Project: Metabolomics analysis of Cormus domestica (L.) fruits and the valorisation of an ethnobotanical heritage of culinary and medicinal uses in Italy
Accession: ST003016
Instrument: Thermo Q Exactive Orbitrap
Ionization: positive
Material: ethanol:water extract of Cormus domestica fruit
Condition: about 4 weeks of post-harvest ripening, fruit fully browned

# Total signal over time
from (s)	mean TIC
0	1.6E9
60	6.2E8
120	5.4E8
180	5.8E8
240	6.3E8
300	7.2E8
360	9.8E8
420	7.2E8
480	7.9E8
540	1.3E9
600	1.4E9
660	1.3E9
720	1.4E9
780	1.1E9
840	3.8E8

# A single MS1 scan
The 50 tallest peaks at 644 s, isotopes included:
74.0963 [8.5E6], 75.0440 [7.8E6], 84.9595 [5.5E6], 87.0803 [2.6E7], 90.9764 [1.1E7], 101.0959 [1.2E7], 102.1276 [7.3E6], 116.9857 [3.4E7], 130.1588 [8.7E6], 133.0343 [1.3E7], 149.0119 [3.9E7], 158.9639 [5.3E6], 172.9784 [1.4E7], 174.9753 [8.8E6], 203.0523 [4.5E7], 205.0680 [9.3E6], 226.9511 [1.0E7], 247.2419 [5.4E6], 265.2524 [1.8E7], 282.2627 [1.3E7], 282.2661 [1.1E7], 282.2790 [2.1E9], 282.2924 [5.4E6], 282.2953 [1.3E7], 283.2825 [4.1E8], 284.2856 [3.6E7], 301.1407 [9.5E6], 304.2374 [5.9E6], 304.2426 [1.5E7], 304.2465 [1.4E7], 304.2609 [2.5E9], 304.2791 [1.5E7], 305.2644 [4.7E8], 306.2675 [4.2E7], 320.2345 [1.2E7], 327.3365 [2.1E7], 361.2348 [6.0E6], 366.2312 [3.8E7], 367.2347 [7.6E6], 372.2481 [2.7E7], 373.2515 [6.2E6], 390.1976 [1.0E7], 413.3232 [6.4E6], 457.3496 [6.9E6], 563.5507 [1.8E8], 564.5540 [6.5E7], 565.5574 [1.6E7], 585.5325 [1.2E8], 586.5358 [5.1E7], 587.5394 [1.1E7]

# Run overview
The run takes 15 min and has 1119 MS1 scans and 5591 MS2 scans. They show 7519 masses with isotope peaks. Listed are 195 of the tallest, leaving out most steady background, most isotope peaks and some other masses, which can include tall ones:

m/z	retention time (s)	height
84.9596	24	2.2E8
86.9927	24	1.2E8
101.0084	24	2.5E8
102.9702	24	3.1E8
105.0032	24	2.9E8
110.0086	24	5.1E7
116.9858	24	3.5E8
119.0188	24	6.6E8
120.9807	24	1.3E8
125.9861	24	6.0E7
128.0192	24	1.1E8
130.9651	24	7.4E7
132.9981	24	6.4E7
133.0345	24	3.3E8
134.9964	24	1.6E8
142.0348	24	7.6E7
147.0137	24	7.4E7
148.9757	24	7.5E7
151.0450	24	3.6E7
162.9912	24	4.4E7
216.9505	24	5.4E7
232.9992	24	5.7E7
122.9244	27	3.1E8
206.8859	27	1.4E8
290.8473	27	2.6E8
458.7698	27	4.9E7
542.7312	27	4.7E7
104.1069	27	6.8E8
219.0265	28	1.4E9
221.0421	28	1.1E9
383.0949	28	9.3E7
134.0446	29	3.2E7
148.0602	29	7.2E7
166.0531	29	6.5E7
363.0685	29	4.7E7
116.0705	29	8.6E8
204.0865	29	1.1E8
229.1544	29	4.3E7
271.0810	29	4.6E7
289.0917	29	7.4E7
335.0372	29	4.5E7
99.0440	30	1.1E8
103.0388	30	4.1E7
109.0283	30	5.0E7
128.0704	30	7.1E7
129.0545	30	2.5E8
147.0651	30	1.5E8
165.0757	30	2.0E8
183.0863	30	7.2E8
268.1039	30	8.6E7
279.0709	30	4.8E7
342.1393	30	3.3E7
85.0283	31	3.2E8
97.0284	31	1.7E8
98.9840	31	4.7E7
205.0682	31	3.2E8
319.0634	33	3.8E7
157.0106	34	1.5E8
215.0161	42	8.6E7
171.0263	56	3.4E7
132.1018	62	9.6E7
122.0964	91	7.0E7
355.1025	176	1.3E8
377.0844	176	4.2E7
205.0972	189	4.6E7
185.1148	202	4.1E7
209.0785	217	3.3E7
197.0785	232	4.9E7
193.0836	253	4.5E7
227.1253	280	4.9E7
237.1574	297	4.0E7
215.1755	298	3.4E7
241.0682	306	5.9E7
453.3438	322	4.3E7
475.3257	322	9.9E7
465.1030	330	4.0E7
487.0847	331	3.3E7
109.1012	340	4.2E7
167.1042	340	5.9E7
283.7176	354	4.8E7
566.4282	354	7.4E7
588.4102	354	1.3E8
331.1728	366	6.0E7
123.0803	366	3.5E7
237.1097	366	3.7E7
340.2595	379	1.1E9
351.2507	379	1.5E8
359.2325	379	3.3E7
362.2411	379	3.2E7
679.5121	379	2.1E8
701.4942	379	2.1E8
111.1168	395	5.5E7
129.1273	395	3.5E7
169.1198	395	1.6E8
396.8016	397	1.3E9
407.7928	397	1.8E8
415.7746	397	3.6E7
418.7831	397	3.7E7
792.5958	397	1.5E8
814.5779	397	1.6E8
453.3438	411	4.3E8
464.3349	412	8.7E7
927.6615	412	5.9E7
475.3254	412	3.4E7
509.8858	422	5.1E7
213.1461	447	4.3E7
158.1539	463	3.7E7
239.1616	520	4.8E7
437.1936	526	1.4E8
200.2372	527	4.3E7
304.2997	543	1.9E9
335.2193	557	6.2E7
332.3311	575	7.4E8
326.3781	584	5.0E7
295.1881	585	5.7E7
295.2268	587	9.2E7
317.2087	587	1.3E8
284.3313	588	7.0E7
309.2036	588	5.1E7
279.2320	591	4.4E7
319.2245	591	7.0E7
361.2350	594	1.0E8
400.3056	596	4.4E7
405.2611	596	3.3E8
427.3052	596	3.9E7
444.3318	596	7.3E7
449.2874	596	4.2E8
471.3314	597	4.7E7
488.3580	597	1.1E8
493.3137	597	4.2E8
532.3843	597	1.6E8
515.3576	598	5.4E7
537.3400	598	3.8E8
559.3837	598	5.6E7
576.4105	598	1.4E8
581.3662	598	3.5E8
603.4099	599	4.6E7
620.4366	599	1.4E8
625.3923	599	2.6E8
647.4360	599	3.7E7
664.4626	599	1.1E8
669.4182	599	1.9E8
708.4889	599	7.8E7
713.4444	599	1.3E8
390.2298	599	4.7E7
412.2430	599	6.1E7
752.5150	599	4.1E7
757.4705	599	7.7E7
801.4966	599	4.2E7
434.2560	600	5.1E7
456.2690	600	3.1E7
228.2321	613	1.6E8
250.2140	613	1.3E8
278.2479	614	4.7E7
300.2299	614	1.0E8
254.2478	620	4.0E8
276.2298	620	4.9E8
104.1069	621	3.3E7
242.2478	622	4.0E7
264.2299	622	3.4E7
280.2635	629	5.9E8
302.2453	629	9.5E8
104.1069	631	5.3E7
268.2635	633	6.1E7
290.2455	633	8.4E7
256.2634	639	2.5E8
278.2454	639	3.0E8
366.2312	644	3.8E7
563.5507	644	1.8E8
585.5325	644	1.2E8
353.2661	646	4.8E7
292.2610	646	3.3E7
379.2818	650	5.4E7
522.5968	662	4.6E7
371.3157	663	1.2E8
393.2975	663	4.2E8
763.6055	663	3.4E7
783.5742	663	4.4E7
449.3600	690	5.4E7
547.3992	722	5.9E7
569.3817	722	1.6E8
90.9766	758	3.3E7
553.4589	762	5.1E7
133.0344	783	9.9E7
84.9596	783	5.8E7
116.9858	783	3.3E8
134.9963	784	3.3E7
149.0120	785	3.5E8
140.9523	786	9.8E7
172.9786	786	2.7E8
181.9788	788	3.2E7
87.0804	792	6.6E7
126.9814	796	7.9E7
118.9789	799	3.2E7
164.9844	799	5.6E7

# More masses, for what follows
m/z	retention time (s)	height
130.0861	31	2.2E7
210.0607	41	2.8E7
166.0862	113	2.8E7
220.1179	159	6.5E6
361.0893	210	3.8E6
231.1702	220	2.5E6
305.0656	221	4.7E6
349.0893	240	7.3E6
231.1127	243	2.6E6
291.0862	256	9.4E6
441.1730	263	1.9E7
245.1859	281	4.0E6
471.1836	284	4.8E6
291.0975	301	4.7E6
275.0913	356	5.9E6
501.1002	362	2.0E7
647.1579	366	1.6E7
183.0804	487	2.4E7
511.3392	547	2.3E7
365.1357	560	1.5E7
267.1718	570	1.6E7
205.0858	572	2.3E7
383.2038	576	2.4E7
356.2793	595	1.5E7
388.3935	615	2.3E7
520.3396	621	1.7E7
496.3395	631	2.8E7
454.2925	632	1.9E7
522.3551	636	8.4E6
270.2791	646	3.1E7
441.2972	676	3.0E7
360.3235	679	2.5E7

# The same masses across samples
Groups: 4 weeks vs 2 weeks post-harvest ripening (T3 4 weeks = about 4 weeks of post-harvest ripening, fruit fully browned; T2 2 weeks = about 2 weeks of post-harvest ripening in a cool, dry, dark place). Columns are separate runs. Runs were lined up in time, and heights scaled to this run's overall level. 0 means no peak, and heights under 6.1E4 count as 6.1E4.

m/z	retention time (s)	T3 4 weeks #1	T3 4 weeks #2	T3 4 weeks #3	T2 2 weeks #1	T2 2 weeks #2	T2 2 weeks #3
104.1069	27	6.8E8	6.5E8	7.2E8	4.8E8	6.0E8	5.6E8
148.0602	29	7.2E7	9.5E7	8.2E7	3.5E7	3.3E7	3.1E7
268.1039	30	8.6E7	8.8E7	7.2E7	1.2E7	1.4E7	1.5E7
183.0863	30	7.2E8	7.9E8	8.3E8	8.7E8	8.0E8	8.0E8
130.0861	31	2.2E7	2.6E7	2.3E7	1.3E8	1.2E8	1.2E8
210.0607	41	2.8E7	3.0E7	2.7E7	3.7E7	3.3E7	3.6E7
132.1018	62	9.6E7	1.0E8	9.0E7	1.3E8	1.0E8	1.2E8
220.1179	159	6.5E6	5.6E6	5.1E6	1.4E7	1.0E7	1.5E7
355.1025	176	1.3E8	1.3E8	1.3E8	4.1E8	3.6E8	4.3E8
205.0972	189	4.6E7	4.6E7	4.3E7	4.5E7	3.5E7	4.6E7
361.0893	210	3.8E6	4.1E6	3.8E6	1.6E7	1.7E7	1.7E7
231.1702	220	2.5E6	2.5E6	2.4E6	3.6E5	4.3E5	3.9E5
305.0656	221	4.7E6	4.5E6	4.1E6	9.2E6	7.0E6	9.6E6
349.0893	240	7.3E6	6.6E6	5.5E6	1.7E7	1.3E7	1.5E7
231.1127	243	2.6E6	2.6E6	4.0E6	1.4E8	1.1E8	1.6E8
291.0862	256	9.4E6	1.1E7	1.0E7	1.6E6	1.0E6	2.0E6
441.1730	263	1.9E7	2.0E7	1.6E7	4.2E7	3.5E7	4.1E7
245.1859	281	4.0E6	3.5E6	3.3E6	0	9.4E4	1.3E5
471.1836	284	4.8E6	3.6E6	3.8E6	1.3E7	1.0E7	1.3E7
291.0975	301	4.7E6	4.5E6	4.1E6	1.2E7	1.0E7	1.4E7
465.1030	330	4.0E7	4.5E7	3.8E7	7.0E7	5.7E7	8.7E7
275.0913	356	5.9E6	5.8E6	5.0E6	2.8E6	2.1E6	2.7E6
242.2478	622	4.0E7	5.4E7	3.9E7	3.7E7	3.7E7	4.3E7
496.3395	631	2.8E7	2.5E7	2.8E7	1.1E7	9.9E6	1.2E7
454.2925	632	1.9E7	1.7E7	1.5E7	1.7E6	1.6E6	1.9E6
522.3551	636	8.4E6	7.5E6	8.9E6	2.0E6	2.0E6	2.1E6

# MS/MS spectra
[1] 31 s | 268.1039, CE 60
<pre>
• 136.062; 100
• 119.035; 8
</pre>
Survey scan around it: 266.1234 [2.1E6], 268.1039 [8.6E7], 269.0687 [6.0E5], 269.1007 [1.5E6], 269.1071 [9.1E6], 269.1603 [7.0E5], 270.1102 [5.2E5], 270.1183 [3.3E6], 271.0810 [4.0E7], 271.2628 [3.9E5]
Likely Adenosine, Nc1ncnc2c1ncn2C1OC(CO)C(O)C1O (C10H13N5O4, [M+H]+). (p = 0.84). Class: Purine nucleosides.
Fragment ions:
- 119.035 C5H3N4+
- 136.062 C5H6N5+ protonated adenine
Ranked candidates for C10H13N5O4 [M+H]+:
- Adenosine, Nc1ncnc2c1ncn2C1OC(CO)C(O)C1O (0.84)
- other (0.16)

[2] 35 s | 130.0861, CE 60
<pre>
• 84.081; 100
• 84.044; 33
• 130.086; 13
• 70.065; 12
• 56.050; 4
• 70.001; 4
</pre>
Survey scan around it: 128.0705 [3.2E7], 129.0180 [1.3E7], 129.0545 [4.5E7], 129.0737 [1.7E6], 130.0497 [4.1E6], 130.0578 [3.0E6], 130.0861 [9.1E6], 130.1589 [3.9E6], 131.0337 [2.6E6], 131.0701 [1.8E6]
[M+H]+ of Pipecolic acid (C6H11NO2); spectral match. O=C(O)C1CCCCN1 The spectrum does not separate it from cycloleucine (NC1(C(=O)O)CCCC1).
Fragment ions:
- 56.050 C3H6N+
- 84.044 C4H6NO+
- 84.081 C5H10N+
- 130.086 C6H12NO2+ precursor

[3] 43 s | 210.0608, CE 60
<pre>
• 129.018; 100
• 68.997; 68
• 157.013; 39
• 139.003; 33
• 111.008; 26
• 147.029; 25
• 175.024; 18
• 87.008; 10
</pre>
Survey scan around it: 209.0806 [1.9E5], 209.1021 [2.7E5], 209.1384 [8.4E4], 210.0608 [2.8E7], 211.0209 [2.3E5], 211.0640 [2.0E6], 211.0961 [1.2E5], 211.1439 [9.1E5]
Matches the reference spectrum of Citric acid. Formula C6H8O7, ion [M+NH4]+, structure O=C(O)CC(O)(CC(=O)O)C(=O)O. (Organic acids and derivatives > Carboxylic acids and derivatives).
Fragment ions:
- 68.997 C3HO2+
- 87.008 C3H3O3+
- 111.008 C5H3O3+
- 129.018 C5H5O4+
- 147.029 C5H7O5+
- 157.013 C6H5O5+
- 175.024 C6H7O6+

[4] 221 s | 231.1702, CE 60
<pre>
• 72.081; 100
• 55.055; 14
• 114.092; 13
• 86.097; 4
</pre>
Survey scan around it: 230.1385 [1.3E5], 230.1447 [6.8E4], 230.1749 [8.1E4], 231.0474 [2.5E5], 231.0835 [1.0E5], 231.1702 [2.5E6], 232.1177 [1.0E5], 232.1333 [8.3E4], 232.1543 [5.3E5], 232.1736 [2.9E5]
[M+H]+ of C11H22N2O3; a weak lead is Valylleucine, CC(C)CC(NC(=O)C(N)C(C)C)C(=O)O or something close to it. (p = 0.58).
Fragment ions:
- 55.055 C4H7+
- 72.081 C4H10N+
- 86.097 C5H12N+
- 114.092 C6H12NO+

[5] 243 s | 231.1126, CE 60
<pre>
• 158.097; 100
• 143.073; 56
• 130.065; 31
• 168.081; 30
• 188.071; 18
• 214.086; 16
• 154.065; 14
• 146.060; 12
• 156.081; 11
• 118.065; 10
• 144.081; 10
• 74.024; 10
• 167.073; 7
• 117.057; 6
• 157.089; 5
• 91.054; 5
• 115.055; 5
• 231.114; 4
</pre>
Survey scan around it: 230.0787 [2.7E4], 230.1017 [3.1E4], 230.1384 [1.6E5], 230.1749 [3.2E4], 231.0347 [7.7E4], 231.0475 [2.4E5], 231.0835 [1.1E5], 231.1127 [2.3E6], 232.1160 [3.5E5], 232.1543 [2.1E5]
[M+H]+, C13H14N2O2, CC1NC(C(=O)O)Cc2c1[nH]c1ccccc21, Tetrahydroharman-3-carboxylic acid [level 2]. Compound class: Harmala alkaloids.
Fragment ions:
- 74.024 C2H4NO2+
- 115.055 C9H7+
- 118.065 C8H8N+
- 130.065 C9H8N+ indolylmethyl (quinolinium)
- 143.073 C10H9N+•
- 144.081 C10H10N+
- 146.060 C9H8NO+
- 154.065 C11H8N+
- 156.081 C11H10N+
- 158.097 C11H12N+
- 168.081 C12H10N+
- 188.071 C11H10NO2+
- 214.086 C13H12NO2+
- 231.114 C13H15N2O2+ precursor

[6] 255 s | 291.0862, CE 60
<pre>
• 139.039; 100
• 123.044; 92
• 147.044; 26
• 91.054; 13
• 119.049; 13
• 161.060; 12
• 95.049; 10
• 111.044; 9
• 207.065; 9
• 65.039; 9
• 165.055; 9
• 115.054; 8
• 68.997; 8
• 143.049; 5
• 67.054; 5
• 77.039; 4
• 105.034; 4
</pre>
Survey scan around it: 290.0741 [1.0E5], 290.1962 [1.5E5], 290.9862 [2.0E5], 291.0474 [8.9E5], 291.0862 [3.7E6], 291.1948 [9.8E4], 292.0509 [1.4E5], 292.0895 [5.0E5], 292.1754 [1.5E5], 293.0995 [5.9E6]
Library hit: epicatechin; C15H14O6; [M+H]+; Oc1cc(O)c2c(c1)OC(c1ccc(O)c(O)c1)C(O)C2. Could also be 3`,4,4`,5,7-Pentahydroxyflavan (Oc1cc(O)c2c(c1)OC(c1ccc(O)c(O)c1)CC2O).
Fragment ions:
- 65.039 C5H5+
- 67.054 C5H7+
- 68.997 C3HO2+
- 77.039 C6H5+
- 91.054 C7H7+
- 95.049 C6H7O+
- 105.034 C7H5O+
- 111.044 C6H7O2+
- 115.054 C9H7+
- 119.049 C8H7O+
- 123.044 C7H7O2+
- 139.039 C7H7O3+
- 143.049 C10H7O+
- 147.044 C9H7O2+
- 161.060 C10H9O2+
- 165.055 C9H9O3+

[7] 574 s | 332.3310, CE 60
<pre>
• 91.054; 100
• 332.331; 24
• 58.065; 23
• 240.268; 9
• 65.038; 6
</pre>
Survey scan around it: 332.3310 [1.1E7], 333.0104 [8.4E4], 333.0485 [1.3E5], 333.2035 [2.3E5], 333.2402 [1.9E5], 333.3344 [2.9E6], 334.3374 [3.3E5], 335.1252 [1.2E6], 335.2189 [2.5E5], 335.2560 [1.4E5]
Benzyl-dimethyl-tetradecylammonium, CCCCCCCCCCCCCC[N+](C)(C)Cc1ccccc1 or a close isomer (C23H42N, [M]+). (p = 0.95). Class: Benzene and substituted derivatives.
Fragment ions:
- 58.065 C3H8N+
- 65.038 C5H5+
- 91.054 C7H7+
- 240.268 C16H34N+
- 332.331 C23H42N+ precursor

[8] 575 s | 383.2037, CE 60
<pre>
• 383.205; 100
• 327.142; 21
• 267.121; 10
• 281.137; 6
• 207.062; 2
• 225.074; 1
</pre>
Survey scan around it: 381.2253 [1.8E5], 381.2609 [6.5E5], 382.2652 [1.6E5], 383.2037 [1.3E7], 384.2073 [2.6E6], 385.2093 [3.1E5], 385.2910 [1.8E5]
Likely Tributyl citrate, CCCCOC(=O)CC(O)(CC(=O)OCCCC)C(=O)OCCCC (C18H32O7, [M+Na]+). (p = 0.89).
Fragment ions:
- 207.062 C9H12NaO4+
- 225.074 C9H14NaO5+
- 267.121 C12H20NaO5+
- 281.137 C13H22NaO5+
- 327.142 C14H24NaO7+
- 383.205 C18H32NaO7+ precursor
Ranked candidates for C18H32O7 [M+Na]+:
- Tributyl citrate, CCCCOC(=O)CC(O)(CC(=O)OCCCC)C(=O)OCCCC (0.89)
- tris(2-methylpropyl) 2-hydroxypropane-1,2,3-tricarboxylate, CC(C)COC(=O)CC(O)(CC(=O)OCC(C)C)C(=O)OCC(C)C (0.06)
- other (0.05)

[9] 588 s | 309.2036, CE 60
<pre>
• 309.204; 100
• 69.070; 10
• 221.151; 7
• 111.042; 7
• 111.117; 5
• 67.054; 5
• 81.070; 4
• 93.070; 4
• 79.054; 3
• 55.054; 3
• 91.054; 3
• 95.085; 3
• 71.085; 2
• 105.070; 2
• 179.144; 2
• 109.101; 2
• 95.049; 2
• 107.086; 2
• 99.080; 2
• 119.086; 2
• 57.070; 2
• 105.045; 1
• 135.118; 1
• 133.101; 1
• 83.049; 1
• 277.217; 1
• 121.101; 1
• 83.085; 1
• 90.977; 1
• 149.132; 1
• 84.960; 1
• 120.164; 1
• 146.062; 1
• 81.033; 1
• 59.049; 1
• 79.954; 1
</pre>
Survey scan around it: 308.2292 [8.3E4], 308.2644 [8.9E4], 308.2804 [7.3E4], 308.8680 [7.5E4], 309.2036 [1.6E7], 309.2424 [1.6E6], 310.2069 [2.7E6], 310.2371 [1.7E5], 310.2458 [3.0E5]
Likely 2,2,4-Trimethyl-1,3-pentadienol diisobutyrate, CC(C)C(=O)OCC(C)(C)C(OC(=O)C(C)C)C(C)C (C16H30O4, [M+Na]+). (p = 0.71). Class: Carboxylic acids and derivatives.
Fragment ions:
- 55.054 C4H7+
- 57.070 C4H9+
- 59.049 C3H7O+
- 67.054 C5H7+
- 69.070 C5H9+
- 71.085 C5H11+
- 79.054 C6H7+
- 81.033 C5H5O+
- 81.070 C6H9+
- 83.049 C5H7O+
- 83.085 C6H11+
- 91.054 C7H7+
- 93.070 C7H9+
- 95.049 C6H7O+
- 95.085 C7H11+
- 99.080 C6H11O+
- 105.070 C8H9+
- 107.086 C8H11+
- 109.101 C8H13+
- 111.042 C4H8NaO2+
- 111.117 C8H15+
- 119.086 C9H11+
- 121.101 C9H13+
- 133.101 C10H13+
- 135.118 C10H15+
- 149.132 C11H17+
- 179.144 C12H19O+
- 221.151 C12H22NaO2+
- 309.204 C16H30NaO4+ precursor
Ranked candidates for C16H30O4 [M+Na]+:
- 2,2,4-Trimethyl-1,3-pentadienol diisobutyrate, CC(C)C(=O)OCC(C)(C)C(OC(=O)C(C)C)C(C)C (0.71)
- (3-butanoyloxy-2,2,4-trimethylpentyl) butanoate, CCCC(=O)OCC(C)(C)C(OC(=O)CCC)C(C)C (0.04)
- other (0.25)

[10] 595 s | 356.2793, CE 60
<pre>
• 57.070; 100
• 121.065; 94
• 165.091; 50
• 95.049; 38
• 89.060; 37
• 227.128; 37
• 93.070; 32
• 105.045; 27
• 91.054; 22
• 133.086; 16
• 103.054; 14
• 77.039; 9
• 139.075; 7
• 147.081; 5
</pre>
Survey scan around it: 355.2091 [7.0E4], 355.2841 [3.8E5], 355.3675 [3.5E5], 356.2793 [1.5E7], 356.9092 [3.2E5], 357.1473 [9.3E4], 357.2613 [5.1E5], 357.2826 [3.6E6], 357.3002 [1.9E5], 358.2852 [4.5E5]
Likely CC(C)(C)CC(C)(C)c1ccc(OCCOCCOCCO)cc1 (C20H34O4, [M+NH4]+). (p = 0.71).
Fragment ions:
- 57.070 C4H9+
- 77.039 C6H5+ phenyl
- 91.054 C7H7+
- 93.070 C7H9+
- 95.049 C6H7O+
- 103.054 C8H7+
- 121.065 C8H9O+
- 139.075 C8H11O2+
- 147.081 C10H11O+
- 165.091 C10H13O2+
- 227.128 C12H19O4+
Ranked candidates for C20H34O4 [M+NH4]+:
- CC(C)(C)CC(C)(C)c1ccc(OCCOCCOCCO)cc1 (0.71)
- other (0.29)

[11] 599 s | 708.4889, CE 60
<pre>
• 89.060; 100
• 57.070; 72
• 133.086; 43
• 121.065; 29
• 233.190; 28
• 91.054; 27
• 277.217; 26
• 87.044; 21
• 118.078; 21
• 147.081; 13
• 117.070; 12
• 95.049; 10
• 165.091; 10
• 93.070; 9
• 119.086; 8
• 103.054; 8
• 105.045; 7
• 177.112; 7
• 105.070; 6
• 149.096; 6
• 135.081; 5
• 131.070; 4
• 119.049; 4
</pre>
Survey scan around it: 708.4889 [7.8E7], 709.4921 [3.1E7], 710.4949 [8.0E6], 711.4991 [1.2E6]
Likely Octoxynol-11, CC(C)(C)CC(C)(C)c1ccc(OCCOCCOCCOCCOCCOCCOCCOCCOCCOCCOCCO)cc1 (C36H66O12, [M+NH4]+). (p = 0.73). Class: Benzene and substituted derivatives.
Fragment ions:
- 57.070 C4H9+
- 87.044 C4H7O2+
- 89.060 C4H9O2+
- 91.054 C7H7+
- 93.070 C7H9+
- 95.049 C6H7O+
- 103.054 C8H7+
- 105.070 C8H9+
- 117.070 C9H9+
- 118.078 C9H10+•
- 119.049 C8H7O+
- 119.086 C9H11+
- 121.065 C8H9O+
- 131.070 C6H11O3+
- 133.086 C6H13O3+
- 135.081 C9H11O+
- 147.081 C10H11O+
- 149.096 C10H13O+
- 165.091 C10H13O2+
- 177.112 C8H17O4+
- 233.190 C16H25O+
- 277.217 C18H29O2+
Ranked candidates for C36H66O12 [M+NH4]+:
- Octoxynol-11, CC(C)(C)CC(C)(C)c1ccc(OCCOCCOCCOCCOCCOCCOCCOCCOCCOCCOCCO)cc1 (0.73)
- CCCCCCCCc1ccc(OCCOCCOCCOCCOCCOCCOCCOCCOCCOCCOCCO)cc1 (0.03)
- other (0.24)

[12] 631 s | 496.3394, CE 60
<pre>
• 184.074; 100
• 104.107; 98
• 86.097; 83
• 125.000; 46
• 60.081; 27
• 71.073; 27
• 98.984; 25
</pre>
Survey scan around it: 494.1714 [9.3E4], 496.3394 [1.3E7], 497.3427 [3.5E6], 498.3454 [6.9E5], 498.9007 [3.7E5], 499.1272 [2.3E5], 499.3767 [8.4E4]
[M+H]+ of LPC 16:0, C24H50NO7P (rule-based lipid annotation).
Fragment ions:
- 60.081 C3H10N+
- 86.097 C5H12N+
- 98.984 H4O4P+
- 104.107 C5H14NO+
- 125.000 C2H6O4P+
- 184.074 C5H15NO4P+

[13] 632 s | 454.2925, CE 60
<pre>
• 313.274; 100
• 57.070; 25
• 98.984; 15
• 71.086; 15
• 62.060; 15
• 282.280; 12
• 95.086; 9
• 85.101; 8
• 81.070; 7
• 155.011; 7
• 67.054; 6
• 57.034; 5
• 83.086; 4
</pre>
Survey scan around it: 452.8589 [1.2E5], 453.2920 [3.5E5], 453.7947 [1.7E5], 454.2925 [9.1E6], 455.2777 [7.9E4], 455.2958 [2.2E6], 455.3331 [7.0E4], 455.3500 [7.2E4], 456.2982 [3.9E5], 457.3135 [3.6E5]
lysophosphatidylethanolamine; LPE 16:0; C21H44NO7P; [M+H]+.
Fragment ions:
- 57.034 C3H5O+
- 57.070 C4H9+
- 62.060 C2H8NO+
- 67.054 C5H7+
- 71.086 C5H11+
- 81.070 C6H9+
- 83.086 C6H11+
- 85.101 C6H13+
- 95.086 C7H11+
- 98.984 H4O4P+
- 155.011 C3H8O5P+
- 282.280 C18H36NO+
- 313.274 C19H37O3+

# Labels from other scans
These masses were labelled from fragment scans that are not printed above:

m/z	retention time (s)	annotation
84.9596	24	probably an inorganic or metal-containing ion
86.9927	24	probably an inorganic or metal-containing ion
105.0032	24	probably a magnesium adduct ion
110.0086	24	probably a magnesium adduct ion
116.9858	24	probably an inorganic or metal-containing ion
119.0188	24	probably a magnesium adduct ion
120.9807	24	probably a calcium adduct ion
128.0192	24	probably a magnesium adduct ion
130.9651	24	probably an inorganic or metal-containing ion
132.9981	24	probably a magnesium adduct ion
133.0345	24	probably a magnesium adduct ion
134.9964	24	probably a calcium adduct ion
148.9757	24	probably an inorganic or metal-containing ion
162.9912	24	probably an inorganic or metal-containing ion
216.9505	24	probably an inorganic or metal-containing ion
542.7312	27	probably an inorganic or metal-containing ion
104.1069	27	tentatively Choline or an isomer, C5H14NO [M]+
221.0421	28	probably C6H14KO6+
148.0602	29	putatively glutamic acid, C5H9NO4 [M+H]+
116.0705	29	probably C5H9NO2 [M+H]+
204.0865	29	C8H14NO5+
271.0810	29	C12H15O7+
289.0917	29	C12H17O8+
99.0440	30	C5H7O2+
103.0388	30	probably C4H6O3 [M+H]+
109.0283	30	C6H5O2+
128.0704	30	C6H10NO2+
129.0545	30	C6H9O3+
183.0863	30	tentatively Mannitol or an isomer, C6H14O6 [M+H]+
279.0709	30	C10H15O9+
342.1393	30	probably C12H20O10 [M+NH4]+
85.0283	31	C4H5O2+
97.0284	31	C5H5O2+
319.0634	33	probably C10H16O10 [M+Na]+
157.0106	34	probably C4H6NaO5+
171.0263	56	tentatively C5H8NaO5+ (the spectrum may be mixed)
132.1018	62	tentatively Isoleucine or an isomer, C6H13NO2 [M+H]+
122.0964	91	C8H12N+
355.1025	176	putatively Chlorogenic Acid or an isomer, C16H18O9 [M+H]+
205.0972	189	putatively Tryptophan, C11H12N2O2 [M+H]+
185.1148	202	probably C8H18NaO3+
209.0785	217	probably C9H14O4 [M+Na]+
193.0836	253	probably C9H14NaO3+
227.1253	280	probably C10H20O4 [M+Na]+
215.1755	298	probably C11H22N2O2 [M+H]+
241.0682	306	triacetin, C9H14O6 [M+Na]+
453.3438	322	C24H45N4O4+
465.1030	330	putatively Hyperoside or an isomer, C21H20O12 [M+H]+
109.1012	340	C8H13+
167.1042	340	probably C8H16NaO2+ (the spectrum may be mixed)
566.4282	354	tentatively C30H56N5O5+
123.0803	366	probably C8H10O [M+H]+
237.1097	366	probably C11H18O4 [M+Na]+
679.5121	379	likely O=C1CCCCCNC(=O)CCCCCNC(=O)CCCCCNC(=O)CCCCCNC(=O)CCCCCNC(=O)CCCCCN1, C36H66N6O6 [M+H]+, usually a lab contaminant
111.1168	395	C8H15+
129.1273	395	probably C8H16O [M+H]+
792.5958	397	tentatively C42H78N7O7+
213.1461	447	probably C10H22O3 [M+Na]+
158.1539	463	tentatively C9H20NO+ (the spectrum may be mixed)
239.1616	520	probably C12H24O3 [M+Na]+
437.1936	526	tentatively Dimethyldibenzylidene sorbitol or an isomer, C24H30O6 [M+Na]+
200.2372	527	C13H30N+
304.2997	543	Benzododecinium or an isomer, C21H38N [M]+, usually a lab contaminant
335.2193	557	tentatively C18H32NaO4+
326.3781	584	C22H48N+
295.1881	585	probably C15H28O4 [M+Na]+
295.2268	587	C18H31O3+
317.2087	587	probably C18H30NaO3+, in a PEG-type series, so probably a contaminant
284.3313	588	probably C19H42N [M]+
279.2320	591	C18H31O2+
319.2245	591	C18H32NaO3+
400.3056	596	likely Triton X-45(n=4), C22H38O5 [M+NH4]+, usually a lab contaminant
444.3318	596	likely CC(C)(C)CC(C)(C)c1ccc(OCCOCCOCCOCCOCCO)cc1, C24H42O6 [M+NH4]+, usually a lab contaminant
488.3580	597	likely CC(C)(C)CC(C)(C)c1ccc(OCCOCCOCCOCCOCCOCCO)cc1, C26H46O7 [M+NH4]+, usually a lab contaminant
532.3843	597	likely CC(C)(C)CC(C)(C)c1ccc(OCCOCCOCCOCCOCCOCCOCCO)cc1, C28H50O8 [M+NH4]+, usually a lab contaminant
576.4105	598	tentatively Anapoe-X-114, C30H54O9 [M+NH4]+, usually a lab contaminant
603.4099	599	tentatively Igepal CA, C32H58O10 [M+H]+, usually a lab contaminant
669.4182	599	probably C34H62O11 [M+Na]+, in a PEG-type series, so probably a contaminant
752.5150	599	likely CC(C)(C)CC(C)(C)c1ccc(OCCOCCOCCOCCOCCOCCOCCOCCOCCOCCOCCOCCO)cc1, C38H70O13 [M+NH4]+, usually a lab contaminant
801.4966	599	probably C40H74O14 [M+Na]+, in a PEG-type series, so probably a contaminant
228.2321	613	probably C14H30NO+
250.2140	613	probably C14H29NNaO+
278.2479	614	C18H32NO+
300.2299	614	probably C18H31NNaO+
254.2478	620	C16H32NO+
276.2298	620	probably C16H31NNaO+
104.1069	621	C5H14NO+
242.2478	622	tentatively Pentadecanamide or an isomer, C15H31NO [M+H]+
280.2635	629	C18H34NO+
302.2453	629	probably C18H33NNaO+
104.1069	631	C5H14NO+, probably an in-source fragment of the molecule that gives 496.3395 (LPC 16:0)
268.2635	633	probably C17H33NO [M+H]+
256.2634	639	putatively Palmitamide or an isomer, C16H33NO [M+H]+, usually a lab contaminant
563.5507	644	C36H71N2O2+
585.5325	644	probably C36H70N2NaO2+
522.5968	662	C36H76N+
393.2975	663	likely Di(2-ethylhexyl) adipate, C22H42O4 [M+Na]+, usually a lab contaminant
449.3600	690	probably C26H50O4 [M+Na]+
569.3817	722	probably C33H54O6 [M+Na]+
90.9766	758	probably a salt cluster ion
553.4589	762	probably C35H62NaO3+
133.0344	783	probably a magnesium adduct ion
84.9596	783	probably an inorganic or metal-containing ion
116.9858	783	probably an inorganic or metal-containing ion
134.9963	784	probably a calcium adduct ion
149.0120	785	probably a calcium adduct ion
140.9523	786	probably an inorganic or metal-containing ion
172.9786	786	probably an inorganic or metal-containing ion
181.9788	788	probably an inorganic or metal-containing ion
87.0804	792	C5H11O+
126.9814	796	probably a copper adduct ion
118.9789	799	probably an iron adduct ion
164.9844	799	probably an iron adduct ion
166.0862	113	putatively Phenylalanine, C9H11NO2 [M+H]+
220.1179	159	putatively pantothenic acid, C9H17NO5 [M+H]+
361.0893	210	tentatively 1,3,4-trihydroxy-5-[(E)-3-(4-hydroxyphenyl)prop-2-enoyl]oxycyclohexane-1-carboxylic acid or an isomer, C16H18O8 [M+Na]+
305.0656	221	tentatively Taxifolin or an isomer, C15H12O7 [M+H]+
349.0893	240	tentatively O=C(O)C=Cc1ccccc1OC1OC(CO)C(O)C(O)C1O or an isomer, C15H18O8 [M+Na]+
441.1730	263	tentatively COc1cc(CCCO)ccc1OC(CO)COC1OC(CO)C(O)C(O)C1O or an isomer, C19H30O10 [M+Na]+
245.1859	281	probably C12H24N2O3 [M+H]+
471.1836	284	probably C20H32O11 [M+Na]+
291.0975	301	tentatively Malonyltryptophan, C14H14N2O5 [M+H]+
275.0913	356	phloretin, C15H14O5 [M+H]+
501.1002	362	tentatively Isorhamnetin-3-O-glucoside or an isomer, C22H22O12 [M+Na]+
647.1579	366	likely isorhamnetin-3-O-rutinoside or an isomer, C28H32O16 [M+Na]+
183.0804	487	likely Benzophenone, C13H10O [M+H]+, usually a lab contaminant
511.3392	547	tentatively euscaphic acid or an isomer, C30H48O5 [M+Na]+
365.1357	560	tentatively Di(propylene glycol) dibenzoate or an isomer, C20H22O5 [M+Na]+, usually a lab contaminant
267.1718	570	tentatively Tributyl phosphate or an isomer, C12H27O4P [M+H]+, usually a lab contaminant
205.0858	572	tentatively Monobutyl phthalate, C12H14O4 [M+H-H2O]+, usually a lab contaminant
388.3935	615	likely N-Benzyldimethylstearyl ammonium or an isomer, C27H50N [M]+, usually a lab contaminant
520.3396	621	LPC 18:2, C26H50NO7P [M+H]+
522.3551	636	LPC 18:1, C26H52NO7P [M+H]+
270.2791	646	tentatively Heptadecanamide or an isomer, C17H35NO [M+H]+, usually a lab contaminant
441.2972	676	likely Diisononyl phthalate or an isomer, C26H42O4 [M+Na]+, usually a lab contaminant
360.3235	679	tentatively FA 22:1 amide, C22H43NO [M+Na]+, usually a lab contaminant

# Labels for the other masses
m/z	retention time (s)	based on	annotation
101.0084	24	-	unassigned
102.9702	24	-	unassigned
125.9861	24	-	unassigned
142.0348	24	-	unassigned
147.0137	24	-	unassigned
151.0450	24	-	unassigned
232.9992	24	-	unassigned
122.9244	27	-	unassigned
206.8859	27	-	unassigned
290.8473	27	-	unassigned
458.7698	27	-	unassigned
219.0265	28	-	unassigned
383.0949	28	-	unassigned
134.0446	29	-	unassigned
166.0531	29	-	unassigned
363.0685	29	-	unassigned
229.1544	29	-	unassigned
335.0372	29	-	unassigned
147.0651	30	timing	probably [M+H-2H2O]+ of the molecule that gives 183.0863 (tentatively Mannitol or an isomer)
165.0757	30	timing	probably [M+H-H2O]+ of the molecule that gives 183.0863 (tentatively Mannitol or an isomer)
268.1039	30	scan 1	likely Adenosine, C10H13N5O4 [M+H]+
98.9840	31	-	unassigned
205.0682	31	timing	probably [M+Na]+ of the molecule that gives 183.0863 (tentatively Mannitol or an isomer)
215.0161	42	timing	probably [M+Na]+ of the molecule that gives 210.0607 (putatively Citric acid)
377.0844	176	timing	probably [M+Na]+ of the molecule that gives 355.1025 (putatively Chlorogenic Acid or an isomer)
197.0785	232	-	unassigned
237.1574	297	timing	probably [M+Na]+ of the molecule that gives 215.1755 (C11H22N2O2)
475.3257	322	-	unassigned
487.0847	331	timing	probably [M+Na]+ of the molecule that gives 465.1030 (putatively Hyperoside or an isomer)
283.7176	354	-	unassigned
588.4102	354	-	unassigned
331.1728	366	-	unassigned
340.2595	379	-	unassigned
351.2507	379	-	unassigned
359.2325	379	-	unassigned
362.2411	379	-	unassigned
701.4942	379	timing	probably [M+Na]+ of the molecule that gives 679.5121 (C36H66N6O6), usually a lab contaminant
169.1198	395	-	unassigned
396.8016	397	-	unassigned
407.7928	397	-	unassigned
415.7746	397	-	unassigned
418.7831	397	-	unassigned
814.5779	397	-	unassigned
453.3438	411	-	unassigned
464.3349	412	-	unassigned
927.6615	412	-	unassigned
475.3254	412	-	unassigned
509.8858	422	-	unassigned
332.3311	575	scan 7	Benzyl-dimethyl-tetradecylammonium or an isomer, C23H42N [M]+, usually a lab contaminant
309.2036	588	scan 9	likely 2,2,4-Trimethyl-1,3-pentadienol diisobutyrate, C16H30O4 [M+Na]+, usually a lab contaminant
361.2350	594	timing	probably [M+Na]+ of the molecule that gives 356.2793 (likely CC(C)(C)CC(C)(C)c1ccc(OCCOCCOCCO)cc1), usually a lab contaminant
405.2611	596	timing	probably [M+Na]+ of the molecule that gives 400.3056 (likely Triton X-45(n=4)), usually a lab contaminant
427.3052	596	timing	probably [M+H]+ of the molecule that gives 444.3318 (likely CC(C)(C)CC(C)(C)c1ccc(OCCOCCOCCOCCOCCO)cc1), usually a lab contaminant
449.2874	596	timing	probably [M+Na]+ of the molecule that gives 444.3318 (likely CC(C)(C)CC(C)(C)c1ccc(OCCOCCOCCOCCOCCO)cc1), usually a lab contaminant
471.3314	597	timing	probably [M+H]+ of the molecule that gives 488.3580 (C26H46O7), usually a lab contaminant
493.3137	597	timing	probably [M+Na]+ of the molecule that gives 488.3580 (C26H46O7), usually a lab contaminant
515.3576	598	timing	probably [M+H]+ of the molecule that gives 532.3843 (C28H50O8), usually a lab contaminant
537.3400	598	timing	probably [M+Na]+ of the molecule that gives 532.3843 (C28H50O8), usually a lab contaminant
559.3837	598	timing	probably [M+H]+ of the molecule that gives 576.4105 (tentatively Anapoe-X-114), usually a lab contaminant
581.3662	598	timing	probably [M+Na]+ of the molecule that gives 576.4105 (tentatively Anapoe-X-114), usually a lab contaminant
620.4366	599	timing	probably [M+NH4]+ of the molecule that gives 603.4099 (tentatively Igepal CA), usually a lab contaminant
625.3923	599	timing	probably [M+Na]+ of the molecule that gives 603.4099 (tentatively Igepal CA), usually a lab contaminant
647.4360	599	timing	probably [M+H]+ of the molecule that gives 669.4182 (C34H62O11), in a PEG-type series, so probably a contaminant
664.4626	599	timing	probably [M+NH4]+ of the molecule that gives 669.4182 (C34H62O11), in a PEG-type series, so probably a contaminant
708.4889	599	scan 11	likely Octoxynol-11, C36H66O12 [M+NH4]+, usually a lab contaminant
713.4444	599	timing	probably [M+Na]+ of the molecule that gives 708.4889 (likely Octoxynol-11), usually a lab contaminant
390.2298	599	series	likely an ethoxylated polymer, one of a series 44.026 Da apart in neutral mass
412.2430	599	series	likely an ethoxylated polymer, one of a series 44.026 Da apart in neutral mass
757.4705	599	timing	probably [M+Na]+ of the molecule that gives 752.5150 (C38H70O13), usually a lab contaminant
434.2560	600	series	likely an ethoxylated polymer, one of a series 44.026 Da apart in neutral mass
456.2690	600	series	likely an ethoxylated polymer, one of a series 44.026 Da apart in neutral mass
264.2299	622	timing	probably [M+Na]+ of the molecule that gives 242.2478 (tentatively Pentadecanamide or an isomer)
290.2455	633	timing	probably [M+Na]+ of the molecule that gives 268.2635 (C17H33NO)
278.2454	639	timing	probably [M+Na]+ of the molecule that gives 256.2634 (putatively Palmitamide or an isomer), usually a lab contaminant
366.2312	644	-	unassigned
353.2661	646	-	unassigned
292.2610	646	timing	probably [M+Na]+ of the molecule that gives 270.2791 (tentatively Heptadecanamide or an isomer), usually a lab contaminant
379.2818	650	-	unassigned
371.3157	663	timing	probably [M+H]+ of the molecule that gives 393.2975 (likely Di(2-ethylhexyl) adipate), usually a lab contaminant
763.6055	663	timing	probably [2M+Na]+ of the molecule that gives 393.2975 (likely Di(2-ethylhexyl) adipate), usually a lab contaminant
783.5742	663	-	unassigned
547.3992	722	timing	probably [M+H]+ of the molecule that gives 569.3817 (C33H54O6)
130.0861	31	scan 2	putatively Pipecolic acid or an isomer, C6H11NO2 [M+H]+
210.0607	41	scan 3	putatively Citric acid, C6H8O7 [M+NH4]+
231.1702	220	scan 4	tentatively Valylleucine or an isomer, C11H22N2O3 [M+H]+
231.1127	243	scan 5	putatively Tetrahydroharman-3-carboxylic acid, C13H14N2O2 [M+H]+
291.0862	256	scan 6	putatively epicatechin or an isomer, C15H14O6 [M+H]+
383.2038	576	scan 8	likely Tributyl citrate, C18H32O7 [M+Na]+, usually a lab contaminant
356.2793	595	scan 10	likely CC(C)(C)CC(C)(C)c1ccc(OCCOCCOCCO)cc1, C20H34O4 [M+NH4]+, usually a lab contaminant
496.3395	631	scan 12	LPC 16:0, C24H50NO7P [M+H]+
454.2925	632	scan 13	LPE 16:0, C21H44NO7P [M+H]+

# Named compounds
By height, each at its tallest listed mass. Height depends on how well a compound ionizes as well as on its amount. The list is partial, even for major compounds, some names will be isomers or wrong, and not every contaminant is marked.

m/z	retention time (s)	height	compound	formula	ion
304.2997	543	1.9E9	Benzododecinium or an isomer, usually a lab contaminant	C21H38N	[M]+
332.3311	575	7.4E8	Benzyl-dimethyl-tetradecylammonium or an isomer, usually a lab contaminant	C23H42N	[M]+
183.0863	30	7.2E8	tentatively Mannitol or an isomer	C6H14O6	[M+H]+
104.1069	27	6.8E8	tentatively Choline or an isomer	C5H14NO	[M]+
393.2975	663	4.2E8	likely Di(2-ethylhexyl) adipate, usually a lab contaminant	C22H42O4	[M+Na]+
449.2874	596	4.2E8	likely CC(C)(C)CC(C)(C)c1ccc(OCCOCCOCCOCCOCCO)cc1, usually a lab contaminant	C24H42O6	probably [M+Na]+
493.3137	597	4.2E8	likely CC(C)(C)CC(C)(C)c1ccc(OCCOCCOCCOCCOCCOCCO)cc1, usually a lab contaminant	C26H46O7	probably [M+Na]+
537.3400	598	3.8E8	likely CC(C)(C)CC(C)(C)c1ccc(OCCOCCOCCOCCOCCOCCOCCO)cc1, usually a lab contaminant	C28H50O8	probably [M+Na]+
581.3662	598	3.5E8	tentatively Anapoe-X-114, usually a lab contaminant	C30H54O9	probably [M+Na]+
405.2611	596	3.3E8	likely Triton X-45(n=4), usually a lab contaminant	C22H38O5	probably [M+Na]+
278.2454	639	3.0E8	putatively Palmitamide or an isomer, usually a lab contaminant	C16H33NO	probably [M+Na]+
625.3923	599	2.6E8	tentatively Igepal CA, usually a lab contaminant	C32H58O10	probably [M+Na]+
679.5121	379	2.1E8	likely O=C1CCCCCNC(=O)CCCCCNC(=O)CCCCCNC(=O)CCCCCNC(=O)CCCCCNC(=O)CCCCCN1, usually a lab contaminant	C36H66N6O6	[M+H]+
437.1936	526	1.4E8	tentatively Dimethyldibenzylidene sorbitol or an isomer	C24H30O6	[M+Na]+
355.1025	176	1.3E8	putatively Chlorogenic Acid or an isomer	C16H18O9	[M+H]+
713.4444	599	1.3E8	likely Octoxynol-11, usually a lab contaminant	C36H66O12	probably [M+Na]+
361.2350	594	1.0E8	likely CC(C)(C)CC(C)(C)c1ccc(OCCOCCOCCO)cc1, usually a lab contaminant	C20H34O4	probably [M+Na]+
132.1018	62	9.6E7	tentatively Isoleucine or an isomer	C6H13NO2	[M+H]+
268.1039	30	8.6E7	likely Adenosine	C10H13N5O4	[M+H]+
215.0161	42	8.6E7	putatively Citric acid	C6H8O7	probably [M+Na]+
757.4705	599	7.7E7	likely CC(C)(C)CC(C)(C)c1ccc(OCCOCCOCCOCCOCCOCCOCCOCCOCCOCCOCCOCCO)cc1, usually a lab contaminant	C38H70O13	probably [M+Na]+
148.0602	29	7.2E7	putatively glutamic acid	C5H9NO4	[M+H]+
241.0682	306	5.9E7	triacetin	C9H14O6	[M+Na]+
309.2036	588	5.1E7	likely 2,2,4-Trimethyl-1,3-pentadienol diisobutyrate, usually a lab contaminant	C16H30O4	[M+Na]+
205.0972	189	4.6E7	putatively Tryptophan	C11H12N2O2	[M+H]+
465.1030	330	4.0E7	putatively Hyperoside or an isomer	C21H20O12	[M+H]+
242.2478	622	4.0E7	tentatively Pentadecanamide or an isomer	C15H31NO	[M+H]+
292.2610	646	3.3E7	tentatively Heptadecanamide or an isomer, usually a lab contaminant	C17H35NO	probably [M+Na]+
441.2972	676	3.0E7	likely Diisononyl phthalate or an isomer, usually a lab contaminant	C26H42O4	[M+Na]+
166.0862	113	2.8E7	putatively Phenylalanine	C9H11NO2	[M+H]+
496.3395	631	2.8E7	LPC 16:0	C24H50NO7P	[M+H]+
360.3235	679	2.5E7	tentatively FA 22:1 amide, usually a lab contaminant	C22H43NO	[M+Na]+
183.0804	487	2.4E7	likely Benzophenone, usually a lab contaminant	C13H10O	[M+H]+
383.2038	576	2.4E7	likely Tributyl citrate, usually a lab contaminant	C18H32O7	[M+Na]+
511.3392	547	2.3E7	tentatively euscaphic acid or an isomer	C30H48O5	[M+Na]+
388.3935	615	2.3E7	likely N-Benzyldimethylstearyl ammonium or an isomer, usually a lab contaminant	C27H50N	[M]+
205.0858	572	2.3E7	tentatively Monobutyl phthalate, usually a lab contaminant	C12H14O4	[M+H-H2O]+
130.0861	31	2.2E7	putatively Pipecolic acid or an isomer	C6H11NO2	[M+H]+
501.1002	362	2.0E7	tentatively Isorhamnetin-3-O-glucoside or an isomer	C22H22O12	[M+Na]+
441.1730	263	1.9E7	tentatively COc1cc(CCCO)ccc1OC(CO)COC1OC(CO)C(O)C(O)C1O or an isomer	C19H30O10	[M+Na]+
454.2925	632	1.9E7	LPE 16:0	C21H44NO7P	[M+H]+
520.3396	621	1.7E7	LPC 18:2	C26H50NO7P	[M+H]+
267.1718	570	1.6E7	tentatively Tributyl phosphate or an isomer, usually a lab contaminant	C12H27O4P	[M+H]+
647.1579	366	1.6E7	likely isorhamnetin-3-O-rutinoside or an isomer	C28H32O16	[M+Na]+
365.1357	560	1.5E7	tentatively Di(propylene glycol) dibenzoate or an isomer, usually a lab contaminant	C20H22O5	[M+Na]+

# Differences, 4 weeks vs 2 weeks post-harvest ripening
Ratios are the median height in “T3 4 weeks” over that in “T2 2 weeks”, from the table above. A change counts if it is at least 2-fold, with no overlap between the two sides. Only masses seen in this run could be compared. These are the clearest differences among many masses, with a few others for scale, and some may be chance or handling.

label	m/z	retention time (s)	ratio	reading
probably C12H24N2O3 [M+H]+	245.1859	281	37	higher in T3 4 weeks
LPE 16:0, C21H44NO7P [M+H]+	454.2925	632	10	higher in T3 4 weeks
tentatively Valylleucine or an isomer, C11H22N2O3 [M+H]+	231.1702	220	6.4	higher in T3 4 weeks
putatively epicatechin or an isomer, C15H14O6 [M+H]+	291.0862	256	6.2	higher in T3 4 weeks
likely Adenosine, C10H13N5O4 [M+H]+	268.1039	30	6.1	higher in T3 4 weeks
LPC 18:1, C26H52NO7P [M+H]+	522.3551	636	4.2	higher in T3 4 weeks
LPC 16:0, C24H50NO7P [M+H]+	496.3395	631	2.5	higher in T3 4 weeks
putatively glutamic acid, C5H9NO4 [M+H]+	148.0602	29	2.5	higher in T3 4 weeks
phloretin, C15H14O5 [M+H]+	275.0913	356	2.1	higher in T3 4 weeks
tentatively Choline or an isomer, C5H14NO [M]+	104.1069	27	1.2	no clear change
tentatively Pentadecanamide or an isomer, C15H31NO [M+H]+	242.2478	622	1.1	no clear change
putatively Tryptophan, C11H12N2O2 [M+H]+	205.0972	189	1	no clear change
tentatively Mannitol or an isomer, C6H14O6 [M+H]+	183.0863	30	0.99	no clear change
tentatively Isoleucine or an isomer, C6H13NO2 [M+H]+	132.1018	62	0.8	no clear change
putatively Citric acid, C6H8O7 [M+NH4]+	210.0607	41	0.78	no clear change
putatively Hyperoside or an isomer, C21H20O12 [M+H]+	465.1030	330	0.57	no clear change
tentatively Taxifolin or an isomer, C15H12O7 [M+H]+	305.0656	221	0.49	lower in T3 4 weeks
tentatively COc1cc(CCCO)ccc1OC(CO)COC1OC(CO)C(O)C(O)C1O or an isomer, C19H30O10 [M+Na]+	441.1730	263	0.46	lower in T3 4 weeks
tentatively O=C(O)C=Cc1ccccc1OC1OC(CO)C(O)C(O)C1O or an isomer, C15H18O8 [M+Na]+	349.0893	240	0.44	lower in T3 4 weeks
putatively pantothenic acid, C9H17NO5 [M+H]+	220.1179	159	0.4	lower in T3 4 weeks
tentatively Malonyltryptophan, C14H14N2O5 [M+H]+	291.0975	301	0.38	lower in T3 4 weeks
putatively Chlorogenic Acid or an isomer, C16H18O9 [M+H]+	355.1025	176	0.32	lower in T3 4 weeks
probably C20H32O11 [M+Na]+	471.1836	284	0.29	lower in T3 4 weeks
tentatively 1,3,4-trihydroxy-5-[(E)-3-(4-hydroxyphenyl)prop-2-enoyl]oxycyclohexane-1-carboxylic acid or an isomer, C16H18O8 [M+Na]+	361.0893	210	0.22	lower in T3 4 weeks
putatively Pipecolic acid or an isomer, C6H11NO2 [M+H]+	130.0861	31	0.19	lower in T3 4 weeks
putatively Tetrahydroharman-3-carboxylic acid, C13H14N2O2 [M+H]+	231.1127	243	0.019	lower in T3 4 weeks